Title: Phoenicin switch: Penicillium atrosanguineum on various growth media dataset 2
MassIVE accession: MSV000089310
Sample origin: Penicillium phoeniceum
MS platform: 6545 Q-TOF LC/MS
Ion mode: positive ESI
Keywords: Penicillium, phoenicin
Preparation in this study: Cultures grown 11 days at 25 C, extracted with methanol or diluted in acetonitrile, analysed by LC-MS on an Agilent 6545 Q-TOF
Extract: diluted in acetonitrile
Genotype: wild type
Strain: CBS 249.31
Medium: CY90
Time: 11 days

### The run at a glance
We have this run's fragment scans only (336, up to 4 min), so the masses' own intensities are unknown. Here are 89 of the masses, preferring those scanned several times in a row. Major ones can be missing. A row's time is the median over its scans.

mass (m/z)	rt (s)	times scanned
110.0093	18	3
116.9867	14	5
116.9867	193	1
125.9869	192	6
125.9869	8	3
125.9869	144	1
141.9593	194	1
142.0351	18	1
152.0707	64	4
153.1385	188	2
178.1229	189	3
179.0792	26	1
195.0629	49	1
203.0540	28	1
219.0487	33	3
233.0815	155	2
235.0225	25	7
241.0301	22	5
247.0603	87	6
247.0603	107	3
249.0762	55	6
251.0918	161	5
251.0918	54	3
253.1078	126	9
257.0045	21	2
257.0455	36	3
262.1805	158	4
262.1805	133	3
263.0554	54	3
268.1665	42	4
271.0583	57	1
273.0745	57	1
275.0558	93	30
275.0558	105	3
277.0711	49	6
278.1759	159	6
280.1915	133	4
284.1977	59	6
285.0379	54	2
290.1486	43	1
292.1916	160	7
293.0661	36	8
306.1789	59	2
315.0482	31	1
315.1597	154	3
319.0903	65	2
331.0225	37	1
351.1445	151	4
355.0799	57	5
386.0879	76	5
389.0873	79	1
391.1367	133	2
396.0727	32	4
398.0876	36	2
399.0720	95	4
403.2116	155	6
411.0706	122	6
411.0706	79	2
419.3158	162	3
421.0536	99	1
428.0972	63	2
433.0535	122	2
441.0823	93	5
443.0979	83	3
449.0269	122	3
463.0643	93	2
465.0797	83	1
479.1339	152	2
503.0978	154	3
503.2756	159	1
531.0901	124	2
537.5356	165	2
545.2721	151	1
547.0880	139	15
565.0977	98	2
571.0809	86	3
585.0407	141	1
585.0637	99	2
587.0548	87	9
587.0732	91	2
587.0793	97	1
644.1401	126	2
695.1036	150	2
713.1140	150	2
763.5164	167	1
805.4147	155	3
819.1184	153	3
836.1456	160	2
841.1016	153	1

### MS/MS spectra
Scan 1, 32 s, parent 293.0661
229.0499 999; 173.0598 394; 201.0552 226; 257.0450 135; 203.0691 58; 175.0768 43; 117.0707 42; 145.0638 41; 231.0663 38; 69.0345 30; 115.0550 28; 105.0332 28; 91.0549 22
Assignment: Likely formula C14H12O7 ([M+H]+, ion C14H13O7+).
Peaks: m/z 257.0450 C14H9O5+ loss of 2 H2O; m/z 229.0499 C13H9O4+ loss of CH2O2 + H2O; m/z 203.0691 C12H11O3+ loss of C2H2O4; m/z 201.0552 C12H9O3+ loss of C2H4O4; m/z 175.0768 C11H11O2+; m/z 173.0598 C11H9O2+; m/z 145.0638 C10H9O+; m/z 117.0707 C9H9+

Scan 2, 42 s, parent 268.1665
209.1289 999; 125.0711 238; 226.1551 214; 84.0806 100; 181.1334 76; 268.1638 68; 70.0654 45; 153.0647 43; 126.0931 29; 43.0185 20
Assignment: Likely formula C13H21N3O3 ([M+H]+, ion C13H22N3O3+). Likely class: Carboxylic acids and derivatives.
Candidates for C13H21N3O3 [M+H]+, with the chance of each: CC(=O)NCCCCC1NC(=O)C2CCCN2C1=O (in silico): 21%; something else: 79%
Peaks: m/z 268.1638 precursor; m/z 226.1551 C11H20N3O2+ loss of C2H2O; m/z 209.1289 C11H17N2O2+ loss of C2H5NO; m/z 181.1334 C10H17N2O+ loss of C3H5NO2; m/z 153.0647 C7H9N2O2+; m/z 125.0711 C6H9N2O+; m/z 84.0806 C5H10N+; m/z 70.0654 C4H8N+

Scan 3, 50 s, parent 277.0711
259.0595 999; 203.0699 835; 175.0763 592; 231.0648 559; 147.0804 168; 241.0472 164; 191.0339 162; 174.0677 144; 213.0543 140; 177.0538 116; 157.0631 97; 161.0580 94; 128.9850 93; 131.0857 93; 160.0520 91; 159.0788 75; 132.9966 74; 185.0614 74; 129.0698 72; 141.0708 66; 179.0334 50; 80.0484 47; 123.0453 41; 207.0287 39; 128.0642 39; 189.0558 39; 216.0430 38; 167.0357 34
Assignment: Likely formula C14H12O6 ([M+H]+, ion C14H13O6+).
Peaks: m/z 259.0595 C14H11O5+ loss of H2O; m/z 241.0472 C14H9O4+ loss of 2 H2O; m/z 231.0648 C13H11O4+ loss of CH2O2; m/z 213.0543 C13H9O3+ loss of CH2O2 + H2O; m/z 203.0699 C12H11O3+ loss of C2H2O3; m/z 191.0339 C10H7O4+ loss of C4H6O2; m/z 179.0334 C9H7O4+ loss of C5H6O2; m/z 177.0538 C10H9O3+; m/z 175.0763 C11H11O2+; m/z 161.0580 C10H9O2+; m/z 159.0788 C11H11O+; m/z 157.0631 C11H9O+; m/z 147.0804 C10H11O+; m/z 141.0708 C11H9+; m/z 131.0857 C10H11+; m/z 129.0698 C10H9+; m/z 123.0453 C7H7O2+

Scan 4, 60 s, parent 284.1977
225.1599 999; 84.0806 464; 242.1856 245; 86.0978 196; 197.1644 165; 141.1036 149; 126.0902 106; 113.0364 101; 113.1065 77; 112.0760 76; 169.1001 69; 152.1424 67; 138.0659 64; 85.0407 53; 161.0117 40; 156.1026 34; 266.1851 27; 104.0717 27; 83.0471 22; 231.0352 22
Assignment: Likely formula C14H25N3O3 ([M+H]+, ion C14H26N3O3+).
Candidates for C14H25N3O3 [M+H]+, with the chance of each: CC(=O)NCCCCC1NC(=O)C(CC(C)C)NC1=O (in silico): 15%; something else: 85%
Peaks: m/z 242.1856 C12H24N3O2+ loss of C2H2O; m/z 225.1599 C12H21N2O2+ loss of C2H5NO; m/z 197.1644 C11H21N2O+ loss of C3H5NO2; m/z 169.1001 C13H13+; m/z 152.1424 C10H18N+; m/z 141.1036 C7H13N2O+; m/z 138.0659 C6H8N3O+; m/z 126.0902 C7H12NO+; m/z 113.1065 C6H13N2+; m/z 113.0364 C9H5+; m/z 112.0760 C6H10NO+; m/z 86.0978 C5H12N+; m/z 85.0407 C3H5N2O+; m/z 84.0806 C5H10N+

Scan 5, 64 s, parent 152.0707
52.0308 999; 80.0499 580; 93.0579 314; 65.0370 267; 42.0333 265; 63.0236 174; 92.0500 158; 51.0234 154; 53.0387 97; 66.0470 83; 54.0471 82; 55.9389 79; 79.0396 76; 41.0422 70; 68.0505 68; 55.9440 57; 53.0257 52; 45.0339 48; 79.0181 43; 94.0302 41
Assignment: Likely formula C8H9NO2 ([M+H]+, ion C8H10NO2+).
Candidates for C8H9NO2 [M+H]+, with the chance of each: N-(4-methoxyphenyl)formamide, COc1ccc(NC=O)cc1: 28%; 2-amino-5-methoxybenzaldehyde, COc1ccc(N)c(C=O)c1: 5%; something else: 67%
Peaks: m/z 94.0302 C5H4NO+ loss of C3H6O; m/z 92.0500 C6H6N+ loss of C2H4O2; m/z 80.0499 C5H6N+ loss of C3H4O2; m/z 79.0181 C5H3O+ loss of C3H7NO; m/z 68.0505 C4H6N+ loss of C4H4O2; m/z 65.0370 C5H5+ loss of C3H5NO2; m/z 63.0236 C5H3+ loss of C3H7NO2; m/z 53.0387 C4H5+ loss of C4H5NO2; m/z 51.0234 C4H3+; m/z 45.0339 C2H5O+; m/z 42.0333 C2H4N+

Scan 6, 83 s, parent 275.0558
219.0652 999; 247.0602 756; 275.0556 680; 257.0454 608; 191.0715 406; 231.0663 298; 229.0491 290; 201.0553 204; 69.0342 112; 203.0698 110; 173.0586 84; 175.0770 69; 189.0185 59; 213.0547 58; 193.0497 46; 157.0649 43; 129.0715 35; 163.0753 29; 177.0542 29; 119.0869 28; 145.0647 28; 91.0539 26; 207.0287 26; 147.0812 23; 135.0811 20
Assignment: Likely formula C14H10O6 ([M+H]+, ion C14H11O6+).
Candidates for C14H10O6 [M+H]+, with the chance of each: 3,4,8,9-tetrahydroxy-1-methylbenzo[c]chromen-6-one, Cc1cc(O)c(O)c2oc(=O)c3cc(O)c(O)cc3c12: 6%; 3,4,9,10-tetrahydroxy-8-methylbenzo[c]chromen-6-one, Cc1cc2c(=O)oc3c(O)c(O)ccc3c2c(O)c1O: 4%; 1,2,3-trihydroxy-6-methoxyxanthen-9-one, COc1ccc2c(=O)c3c(O)c(O)c(O)cc3oc2c1: 4%; something else: 86%
Peaks: m/z 275.0556 precursor; m/z 257.0454 C14H9O5+ loss of H2O; m/z 247.0602 C13H11O5+ loss of CO; m/z 231.0663 C13H11O4+ loss of CO2; m/z 229.0491 C13H9O4+ loss of CH2O2; m/z 219.0652 C12H11O4+ loss of C2O2; m/z 213.0547 C13H9O3+ loss of CH2O3; m/z 203.0698 C12H11O3+ loss of C2O3; m/z 201.0553 C12H9O3+ loss of C2H2O3; m/z 193.0497 C10H9O4+ loss of C4H2O2; m/z 191.0715 C11H11O3+ loss of C3O3; m/z 175.0770 C11H11O2+ loss of C3O4; m/z 173.0586 C11H9O2+; m/z 157.0649 C11H9O+; m/z 69.0342 C4H5O+

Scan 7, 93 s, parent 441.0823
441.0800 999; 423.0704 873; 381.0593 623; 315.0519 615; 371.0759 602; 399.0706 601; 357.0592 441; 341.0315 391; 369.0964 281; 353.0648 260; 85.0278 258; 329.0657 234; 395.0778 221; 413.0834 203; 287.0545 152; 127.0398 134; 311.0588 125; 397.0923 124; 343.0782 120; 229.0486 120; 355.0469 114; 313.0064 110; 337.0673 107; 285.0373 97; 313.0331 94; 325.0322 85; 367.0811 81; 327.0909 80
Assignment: Likely formula C22H16O10 ([M+H]+, ion C22H17O10+).
Peaks: m/z 441.0800 precursor; m/z 423.0704 C22H15O9+ loss of H2O; m/z 413.0834 C21H17O9+ loss of CO; m/z 399.0706 C20H15O9+ loss of C2H2O; m/z 397.0923 C21H17O8+ loss of CO2; m/z 395.0778 C21H15O8+ loss of CH2O2; m/z 381.0593 C20H13O8+ loss of C2H4O2; m/z 371.0759 C19H15O8+ loss of C3H2O2; m/z 369.0964 C20H17O7+ loss of C2O3; m/z 367.0811 C20H15O7+ loss of C2H2O3; m/z 357.0592 C18H13O8+ loss of C4H4O2; m/z 355.0469 C18H11O8+ loss of C4H6O2; m/z 353.0648 C19H13O7+ loss of C3H4O3; m/z 343.0782 C18H15O7+ loss of C4H2O3; m/z 341.0315 C17H9O8+; m/z 337.0673 C19H13O6+; m/z 329.0657 C17H13O7+; m/z 325.0322 C17H9O7+; m/z 315.0519 C16H11O7+; m/z 313.0331 C16H9O7+; m/z 287.0545 C15H11O6+; m/z 285.0373 C15H9O6+; m/z 229.0486 C13H9O4+; m/z 127.0398 C6H7O3+; m/z 85.0278 C4H5O2+

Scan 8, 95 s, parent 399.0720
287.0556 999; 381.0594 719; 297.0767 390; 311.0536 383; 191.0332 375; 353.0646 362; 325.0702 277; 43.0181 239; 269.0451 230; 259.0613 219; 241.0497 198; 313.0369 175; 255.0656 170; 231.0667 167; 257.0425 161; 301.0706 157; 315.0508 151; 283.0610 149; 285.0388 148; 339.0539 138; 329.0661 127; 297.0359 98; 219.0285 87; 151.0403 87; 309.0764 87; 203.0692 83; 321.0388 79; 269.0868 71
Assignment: Likely formula C20H14O9 ([M+H]+, ion C20H15O9+).
Peaks: m/z 381.0594 C20H13O8+ loss of H2O; m/z 353.0646 C19H13O7+ loss of CH2O2; m/z 329.0661 C17H13O7+ loss of C3H2O2; m/z 325.0702 C18H13O6+ loss of C2H2O3; m/z 315.0508 C16H11O7+ loss of C4H4O2; m/z 313.0369 C16H9O7+ loss of C4H6O2; m/z 311.0536 C17H11O6+ loss of C3H4O3; m/z 309.0764 C18H13O5+ loss of C2H2O4; m/z 301.0706 C16H13O6+ loss of C4H2O3; m/z 297.0767 C17H13O5+; m/z 297.0359 C16H9O6+; m/z 287.0556 C15H11O6+; m/z 285.0388 C15H9O6+; m/z 283.0610 C16H11O5+; m/z 269.0451 C15H9O5+; m/z 259.0613 C14H11O5+; m/z 257.0425 C14H9O5+; m/z 255.0656 C15H11O4+; m/z 241.0497 C14H9O4+; m/z 231.0667 C13H11O4+; m/z 219.0285 C11H7O5+; m/z 203.0692 C12H11O3+; m/z 191.0332 C10H7O4+; m/z 151.0403 C8H7O3+; m/z 43.0181 C2H3O+

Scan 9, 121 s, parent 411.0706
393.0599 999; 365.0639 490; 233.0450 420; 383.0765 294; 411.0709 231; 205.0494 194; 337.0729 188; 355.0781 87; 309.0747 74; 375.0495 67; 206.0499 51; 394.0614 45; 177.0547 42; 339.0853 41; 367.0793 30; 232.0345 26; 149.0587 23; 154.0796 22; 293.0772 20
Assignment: Likely formula C21H14O9 ([M+H]+, ion C21H15O9+).
Peaks: m/z 411.0709 precursor; m/z 393.0599 C21H13O8+ loss of H2O; m/z 383.0765 C20H15O8+ loss of CO; m/z 375.0495 C21H11O7+ loss of 2 H2O; m/z 365.0639 C20H13O7+ loss of CH2O2; m/z 355.0781 C19H15O7+ loss of C2O2; m/z 339.0853 C19H15O6+ loss of C2O3; m/z 337.0729 C19H13O6+ loss of C2H2O3; m/z 309.0747 C18H13O5+; m/z 233.0450 C12H9O5+; m/z 205.0494 C11H9O4+; m/z 177.0547 C10H9O3+

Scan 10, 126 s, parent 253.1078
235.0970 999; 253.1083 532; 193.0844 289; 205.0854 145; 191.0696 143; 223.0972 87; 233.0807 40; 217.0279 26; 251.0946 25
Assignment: Likely formula C13H16O5 ([M+H]+, ion C13H17O5+).
Peaks: m/z 253.1083 precursor; m/z 235.0970 C13H15O4+ loss of H2O; m/z 223.0972 C12H15O4+ loss of CH2O; m/z 205.0854 C12H13O3+ loss of CH4O2; m/z 193.0844 C11H13O3+ loss of C2H4O2; m/z 191.0696 C11H11O3+ loss of C2H6O2

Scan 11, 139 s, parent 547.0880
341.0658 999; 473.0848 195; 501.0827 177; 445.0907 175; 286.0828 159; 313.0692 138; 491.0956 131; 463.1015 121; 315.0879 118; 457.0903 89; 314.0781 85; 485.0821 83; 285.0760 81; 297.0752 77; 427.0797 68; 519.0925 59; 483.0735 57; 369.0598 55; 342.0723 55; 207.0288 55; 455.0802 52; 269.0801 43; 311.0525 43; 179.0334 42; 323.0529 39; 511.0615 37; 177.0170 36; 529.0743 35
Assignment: Likely formula C28H18O12 ([M+H]+, ion C28H19O12+).
Peaks: m/z 519.0925 C27H19O11+ loss of CO; m/z 501.0827 C27H17O10+ loss of CH2O2; m/z 491.0956 C26H19O10+ loss of C2O2; m/z 485.0821 C27H17O9+ loss of CH2O3; m/z 483.0735 C27H15O9+ loss of CH2O2 + H2O; m/z 473.0848 C26H17O9+ loss of C2H2O3; m/z 463.1015 C25H19O9+ loss of C3O3; m/z 457.0903 C26H17O8+ loss of C2H2O4; m/z 455.0802 C26H15O8+ loss of C2H4O4; m/z 445.0907 C25H17O8+; m/z 427.0797 C25H15O7+; m/z 369.0598 C19H13O8+; m/z 341.0658 C18H13O7+; m/z 313.0692 C17H13O6+; m/z 311.0525 C17H11O6+; m/z 297.0752 C17H13O5+; m/z 285.0760 C16H13O5+; m/z 269.0801 C16H13O4+; m/z 207.0288 C10H7O5+; m/z 179.0334 C9H7O4+

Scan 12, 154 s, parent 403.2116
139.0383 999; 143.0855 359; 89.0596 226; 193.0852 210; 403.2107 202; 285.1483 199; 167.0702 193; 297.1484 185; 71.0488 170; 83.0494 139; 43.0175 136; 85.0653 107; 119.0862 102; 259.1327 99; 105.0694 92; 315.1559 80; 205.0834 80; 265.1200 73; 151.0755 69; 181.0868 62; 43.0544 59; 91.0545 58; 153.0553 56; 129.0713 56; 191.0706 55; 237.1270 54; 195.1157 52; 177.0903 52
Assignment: C23H30O6, [M+H]+: Citreoviridin or an isomer (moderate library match). COc1cc(=O)oc(C=CC=CC=CC(C)=CC2(C)OC(C)C(C)(O)C2O)c1C Alternative with the same formula: Citreoviridin 1b (COc1cc(C=CC=CC=CC(C)=CC2(C)OC(C)C(C)(O)C2O)oc(=O)c1C). (Organoheterocyclic compounds / Pyrans).
Peaks: m/z 403.2107 precursor; m/z 315.1559 C19H23O4+ loss of C4H8O2; m/z 297.1484 C19H21O3+; m/z 285.1483 C18H21O3+; m/z 259.1327 C16H19O3+; m/z 237.1270 C17H17O+; m/z 205.0834 C12H13O3+; m/z 193.0852 C11H13O3+; m/z 191.0706 C11H11O3+; m/z 167.0702 C9H11O3+; m/z 151.0755 C9H11O2+; m/z 143.0855 C11H11+; m/z 139.0383 C7H7O3+; m/z 119.0862 C9H11+; m/z 105.0694 C8H9+; m/z 91.0545 C7H7+; m/z 85.0653 C5H9O+; m/z 83.0494 C5H7O+; m/z 71.0488 C4H7O+

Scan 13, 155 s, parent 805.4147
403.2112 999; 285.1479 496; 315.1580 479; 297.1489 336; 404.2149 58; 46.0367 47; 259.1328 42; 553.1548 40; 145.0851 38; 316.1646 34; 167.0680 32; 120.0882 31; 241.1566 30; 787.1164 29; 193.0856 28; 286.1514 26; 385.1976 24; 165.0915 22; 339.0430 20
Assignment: Appears at about the same time as scan 12, and the two masses fit one molecule, C23H30O6, as [M+H]+ there and [2M+H]+ here. [2M+H]+ of C23H30O6; probably Citreoviridin, COc1cc(=O)oc(C=CC=CC=CC(C)=CC2(C)OC(C)C(C)(O)C2O)c1C or a near isomer. Another ion of the same compound would help confirm this.
Peaks: m/z 403.2112 C23H31O6+; m/z 315.1580 C19H23O4+; m/z 297.1489 C19H21O3+; m/z 285.1479 C18H21O3+; m/z 259.1328 C16H19O3+

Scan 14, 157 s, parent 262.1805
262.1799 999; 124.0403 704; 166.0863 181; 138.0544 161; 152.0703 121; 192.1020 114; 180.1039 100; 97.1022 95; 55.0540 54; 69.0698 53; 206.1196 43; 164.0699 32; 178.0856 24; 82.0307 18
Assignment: Likely formula C16H23NO2 ([M+H]+, ion C16H24NO2+).
Candidates for C16H23NO2 [M+H]+, with the chance of each: C=CC1(C)CC(C)CC(C)C1c1c(O)cc[nH]c1=O: 26%; deoxy-PF1140, CC1CC(C)C2c3c(ccnc3O)OC(C)C2(C)C1: 22%; Hypocrellutin B, CC1CC(C)C2c3c(cc[nH]c3=O)OC(C)(C1)C2C: 5%; CC=C(C)CC(C)CC(C)=Cc1c(O)cc[nH]c1=O: 5%; something else: 42%
Peaks: m/z 262.1799 precursor; m/z 192.1020 C11H14NO2+ loss of C5H10; m/z 166.0863 C9H12NO2+ loss of C7H12; m/z 164.0699 C9H10NO2+ loss of C7H14; m/z 152.0703 C8H10NO2+; m/z 138.0544 C7H8NO2+; m/z 124.0403 C6H6NO2+; m/z 97.1022 C7H13+; m/z 69.0698 C5H9+; m/z 55.0540 C4H7+

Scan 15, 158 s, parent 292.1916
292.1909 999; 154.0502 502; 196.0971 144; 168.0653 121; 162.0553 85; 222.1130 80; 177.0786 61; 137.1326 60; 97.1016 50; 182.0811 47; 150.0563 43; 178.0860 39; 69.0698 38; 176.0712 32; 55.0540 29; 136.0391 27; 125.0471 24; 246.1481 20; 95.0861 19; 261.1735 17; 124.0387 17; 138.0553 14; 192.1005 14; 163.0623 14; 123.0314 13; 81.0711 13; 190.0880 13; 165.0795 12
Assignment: Level 3: related to the [M+H]+ ion of 2-hydroxy-6,6a,8,10-tetramethyl-6,7,8,9,10,10a-hexahydroisochromeno[4,3-c]pyridin-1-one, CC1CC(C)C2c3c(ccn(O)c3=O)OC(C)C2(C)C1, with +CH2 (+14.0157 Da). Formula C17H25NO3, [M+H]+. The scaffold is a hypothesis.
Peaks: m/z 292.1909 precursor; m/z 222.1130 C12H16NO3+ loss of C5H10; m/z 196.0971 C10H14NO3+ loss of C7H12; m/z 182.0811 C9H12NO3+; m/z 176.0712 C10H10NO2+; m/z 168.0653 C8H10NO3+; m/z 162.0553 C9H8NO2+; m/z 154.0502 C7H8NO3+; m/z 150.0563 C8H8NO2+; m/z 138.0553 C7H8NO2+; m/z 136.0391 C7H6NO2+; m/z 124.0387 C6H6NO2+

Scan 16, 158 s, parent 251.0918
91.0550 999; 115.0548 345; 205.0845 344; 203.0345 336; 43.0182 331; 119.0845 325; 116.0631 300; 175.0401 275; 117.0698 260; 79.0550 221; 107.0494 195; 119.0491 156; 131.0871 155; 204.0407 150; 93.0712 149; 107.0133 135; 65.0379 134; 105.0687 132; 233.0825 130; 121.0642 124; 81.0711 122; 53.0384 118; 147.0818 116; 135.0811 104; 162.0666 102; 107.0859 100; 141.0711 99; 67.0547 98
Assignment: C13H14O5, [M+H]+: Citrinin or an isomer (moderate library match). CC1=C2C(=COC(C)C2C)C(O)=C(C(=O)O)C1=O Ambiguous: CC1=c2c(C)c(O)c(C(=O)O)c(O)c2=COC1C fits too. (Organoheterocyclic compounds / Benzopyrans).
Peaks: m/z 233.0825 C13H13O4+ loss of H2O; m/z 205.0845 C12H13O3+ loss of CH2O2; m/z 203.0345 C11H7O4+; m/z 175.0401 C10H7O3+ loss of C3H8O2; m/z 147.0818 C10H11O+; m/z 141.0711 C11H9+; m/z 135.0811 C9H11O+; m/z 121.0642 C8H9O+; m/z 119.0845 C9H11+; m/z 119.0491 C8H7O+; m/z 117.0698 C9H9+; m/z 115.0548 C9H7+; m/z 107.0859 C8H11+; m/z 107.0494 C7H7O+; m/z 105.0687 C8H9+; m/z 93.0712 C7H9+; m/z 91.0550 C7H7+; m/z 79.0550 C6H7+; m/z 67.0547 C5H7+

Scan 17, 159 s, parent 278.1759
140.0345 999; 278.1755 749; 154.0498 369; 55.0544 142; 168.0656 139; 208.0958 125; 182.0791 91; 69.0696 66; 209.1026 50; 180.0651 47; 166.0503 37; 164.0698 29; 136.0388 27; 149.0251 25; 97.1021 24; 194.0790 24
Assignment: Tentative: 2-hydroxy-6,6a,8,10-tetramethyl-6,7,8,9,10,10a-hexahydroisochromeno[4,3-c]pyridin-1-one (C16H23NO3, [M+H]+), CC1CC(C)C2c3c(ccn(O)c3=O)OC(C)C2(C)C1, or a close isomer. (Organoheterocyclic compounds > Benzopyrans).
Peaks: m/z 278.1755 precursor; m/z 208.0958 C11H14NO3+ loss of C5H10; m/z 194.0790 C10H12NO3+ loss of C6H12; m/z 182.0791 C9H12NO3+ loss of C7H12; m/z 180.0651 C9H10NO3+ loss of C7H14; m/z 168.0656 C8H10NO3+; m/z 166.0503 C8H8NO3+; m/z 154.0498 C7H8NO3+; m/z 140.0345 C6H6NO3+; m/z 136.0388 C7H6NO2+

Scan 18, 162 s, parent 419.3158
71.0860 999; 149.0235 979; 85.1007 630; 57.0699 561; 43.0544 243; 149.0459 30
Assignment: [M+H]+ of Bis(3,5,5-trimethylhexyl) phthalate (C26H42O4); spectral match. CC(CCOC(=O)c1ccccc1C(=O)OCCC(C)CC(C)(C)C)CC(C)(C)C Stereochemistry is not determined.
Peaks: m/z 149.0235 C8H5O3+; m/z 85.1007 C6H13+; m/z 71.0860 C5H11+; m/z 57.0699 C4H9+; m/z 43.0544 C3H7+

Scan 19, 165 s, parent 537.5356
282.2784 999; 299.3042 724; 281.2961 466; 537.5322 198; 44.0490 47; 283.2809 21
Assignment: [M+H]+ of C34H68N2O2; probably N-[2-(hexadecanoylamino)ethyl]hexadecanamide, CCCCCCCCCCCCCCCC(=O)NCCNC(=O)CCCCCCCCCCCCCCC or a near isomer. Likely class: Fatty Acyls.
Peaks: m/z 537.5322 precursor; m/z 299.3042 C18H39N2O+; m/z 282.2784 C18H36NO+; m/z 281.2961 C18H37N2+; m/z 44.0490 C2H6N+

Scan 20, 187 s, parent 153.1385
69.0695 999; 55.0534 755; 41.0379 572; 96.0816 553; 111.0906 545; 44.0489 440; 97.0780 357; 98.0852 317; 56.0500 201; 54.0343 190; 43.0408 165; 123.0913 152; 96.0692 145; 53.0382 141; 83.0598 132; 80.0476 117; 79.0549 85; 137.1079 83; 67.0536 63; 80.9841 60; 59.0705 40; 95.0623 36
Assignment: Formula C9H16N2, ion [M+H]+. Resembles 1,8-Diazabicyclo[5.4.0]undec-7-ene (C1CCC2=NCCCN2CC1) but not peak for peak; possibly an isomer. (Organoheterocyclic compounds > Azepanes).
Peaks: m/z 137.1079 C8H13N2+ loss of CH4; m/z 123.0913 C7H11N2+ loss of C2H6; m/z 111.0906 C6H11N2+ loss of C3H6; m/z 96.0816 C6H10N+ loss of C3H7N; m/z 83.0598 C4H7N2+ loss of C5H10; m/z 80.0476 C5H6N+ loss of C4H11N; m/z 79.0549 C6H7+ loss of C3H10N2; m/z 69.0695 C5H9+ loss of C4H8N2; m/z 56.0500 C3H6N+ loss of C6H11N; m/z 55.0534 C4H7+ loss of C5H10N2; m/z 54.0343 C3H4N+ loss of C6H13N; m/z 44.0489 C2H6N+; m/z 41.0379 C3H5+

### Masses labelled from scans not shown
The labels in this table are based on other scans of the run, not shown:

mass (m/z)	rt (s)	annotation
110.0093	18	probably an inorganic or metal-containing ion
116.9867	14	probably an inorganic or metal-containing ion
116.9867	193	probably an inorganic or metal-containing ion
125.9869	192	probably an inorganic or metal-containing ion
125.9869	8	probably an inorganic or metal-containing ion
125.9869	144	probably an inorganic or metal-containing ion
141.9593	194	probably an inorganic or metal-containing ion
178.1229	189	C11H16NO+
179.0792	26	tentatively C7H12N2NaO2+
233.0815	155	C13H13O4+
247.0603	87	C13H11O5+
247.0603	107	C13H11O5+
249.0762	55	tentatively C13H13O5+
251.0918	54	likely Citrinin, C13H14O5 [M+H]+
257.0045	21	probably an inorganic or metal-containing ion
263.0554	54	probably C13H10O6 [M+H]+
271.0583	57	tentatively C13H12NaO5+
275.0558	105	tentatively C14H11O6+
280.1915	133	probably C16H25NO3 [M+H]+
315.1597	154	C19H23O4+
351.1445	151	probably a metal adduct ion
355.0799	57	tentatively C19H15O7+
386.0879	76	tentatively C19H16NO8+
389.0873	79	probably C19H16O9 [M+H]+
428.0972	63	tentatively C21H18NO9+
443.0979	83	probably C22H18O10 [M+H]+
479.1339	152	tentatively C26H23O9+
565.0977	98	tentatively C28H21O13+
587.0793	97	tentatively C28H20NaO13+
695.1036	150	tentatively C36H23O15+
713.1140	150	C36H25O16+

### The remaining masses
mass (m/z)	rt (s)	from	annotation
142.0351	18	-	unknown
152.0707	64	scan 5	probably C8H9NO2 [M+H]+
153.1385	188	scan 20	tentatively 1,8-Diazabicyclo[5.4.0]undec-7-ene or an isomer, C9H16N2 [M+H]+, usually a lab contaminant
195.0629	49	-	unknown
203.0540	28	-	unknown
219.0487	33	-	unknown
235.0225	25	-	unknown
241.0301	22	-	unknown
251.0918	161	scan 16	tentatively Citrinin or an isomer, C13H14O5 [M+H]+
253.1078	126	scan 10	probably C13H16O5 [M+H]+
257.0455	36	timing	probably [M+H-2H2O]+ of the molecule that gives 293.0661 (C14H12O7)
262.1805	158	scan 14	probably C16H23NO2 [M+H]+
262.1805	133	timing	probably [M+H-H2O]+ of the molecule that gives 280.1915 (C16H25NO3)
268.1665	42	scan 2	probably C13H21N3O3 [M+H]+
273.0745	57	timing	probably [M+Na]+ of the molecule that gives 251.0918 (likely Citrinin)
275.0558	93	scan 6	probably C14H10O6 [M+H]+
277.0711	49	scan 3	probably C14H12O6 [M+H]+
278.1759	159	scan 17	tentatively 2-hydroxy-6,6a,8,10-tetramethyl-6,7,8,9,10,10a-hexahydroisochromeno[4,3-c]pyridin-1-one or an isomer, C16H23NO3 [M+H]+
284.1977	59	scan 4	probably C14H25N3O3 [M+H]+
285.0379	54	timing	probably [M+Na]+ of the molecule that gives 263.0554 (C13H10O6)
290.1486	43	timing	probably [M+Na]+ of the molecule that gives 268.1665 (C13H21N3O3)
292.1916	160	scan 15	probably C17H25NO3 [M+H]+
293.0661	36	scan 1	probably C14H12O7 [M+H]+
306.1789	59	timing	probably [M+Na]+ of the molecule that gives 284.1977 (C14H25N3O3)
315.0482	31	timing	probably [M+Na]+ of the molecule that gives 293.0661 (C14H12O7)
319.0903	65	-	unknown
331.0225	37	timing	probably [M+K]+ of the molecule that gives 293.0661 (C14H12O7)
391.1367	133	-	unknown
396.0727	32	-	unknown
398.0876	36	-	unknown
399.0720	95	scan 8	probably C20H14O9 [M+H]+
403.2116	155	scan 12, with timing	probably [M+H]+ of the molecule that gives 805.4147 (likely Citreoviridin or an isomer)
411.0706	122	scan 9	probably C21H14O9 [M+H]+
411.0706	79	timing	probably [M+Na]+ of the molecule that gives 389.0873 (C19H16O9)
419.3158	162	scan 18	putatively Bis(3,5,5-trimethylhexyl) phthalate or an isomer, C26H42O4 [M+H]+, usually a lab contaminant
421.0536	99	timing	probably [M+Na]+ of the molecule that gives 399.0720 (C20H14O9)
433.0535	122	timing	probably [M+Na]+ of the molecule that gives 411.0706 (C21H14O9)
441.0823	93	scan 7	probably C22H16O10 [M+H]+
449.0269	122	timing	probably [M+K]+ of the molecule that gives 411.0706 (C21H14O9)
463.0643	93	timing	probably [M+Na]+ of the molecule that gives 441.0823 (C22H16O10)
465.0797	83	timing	probably [M+Na]+ of the molecule that gives 443.0979 (C22H18O10)
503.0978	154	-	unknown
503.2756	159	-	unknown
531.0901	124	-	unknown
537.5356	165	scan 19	likely N-[2-(hexadecanoylamino)ethyl]hexadecanamide or an isomer, C34H68N2O2 [M+H]+, usually a lab contaminant
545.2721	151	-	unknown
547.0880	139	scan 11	probably C28H18O12 [M+H]+
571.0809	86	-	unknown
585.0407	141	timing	probably [M+K]+ of the molecule that gives 547.0880 (C28H18O12)
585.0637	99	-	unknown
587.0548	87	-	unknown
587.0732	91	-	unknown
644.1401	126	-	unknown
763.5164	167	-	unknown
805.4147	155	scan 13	likely Citreoviridin or an isomer, C23H30O6 [2M+H]+
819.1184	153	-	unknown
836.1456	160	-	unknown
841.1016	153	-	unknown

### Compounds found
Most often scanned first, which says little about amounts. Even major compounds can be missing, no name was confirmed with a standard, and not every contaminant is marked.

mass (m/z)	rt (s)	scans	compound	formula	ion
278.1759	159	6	tentatively 2-hydroxy-6,6a,8,10-tetramethyl-6,7,8,9,10,10a-hexahydroisochromeno[4,3-c]pyridin-1-one or an isomer	C16H23NO3	[M+H]+
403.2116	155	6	likely Citreoviridin or an isomer	C23H30O6	probably [M+H]+
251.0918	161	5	tentatively Citrinin or an isomer	C13H14O5	[M+H]+
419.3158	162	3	putatively Bis(3,5,5-trimethylhexyl) phthalate or an isomer, usually a lab contaminant	C26H42O4	[M+H]+
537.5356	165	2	likely N-[2-(hexadecanoylamino)ethyl]hexadecanamide or an isomer, usually a lab contaminant	C34H68N2O2	[M+H]+
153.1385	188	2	tentatively 1,8-Diazabicyclo[5.4.0]undec-7-ene or an isomer, usually a lab contaminant	C9H16N2	[M+H]+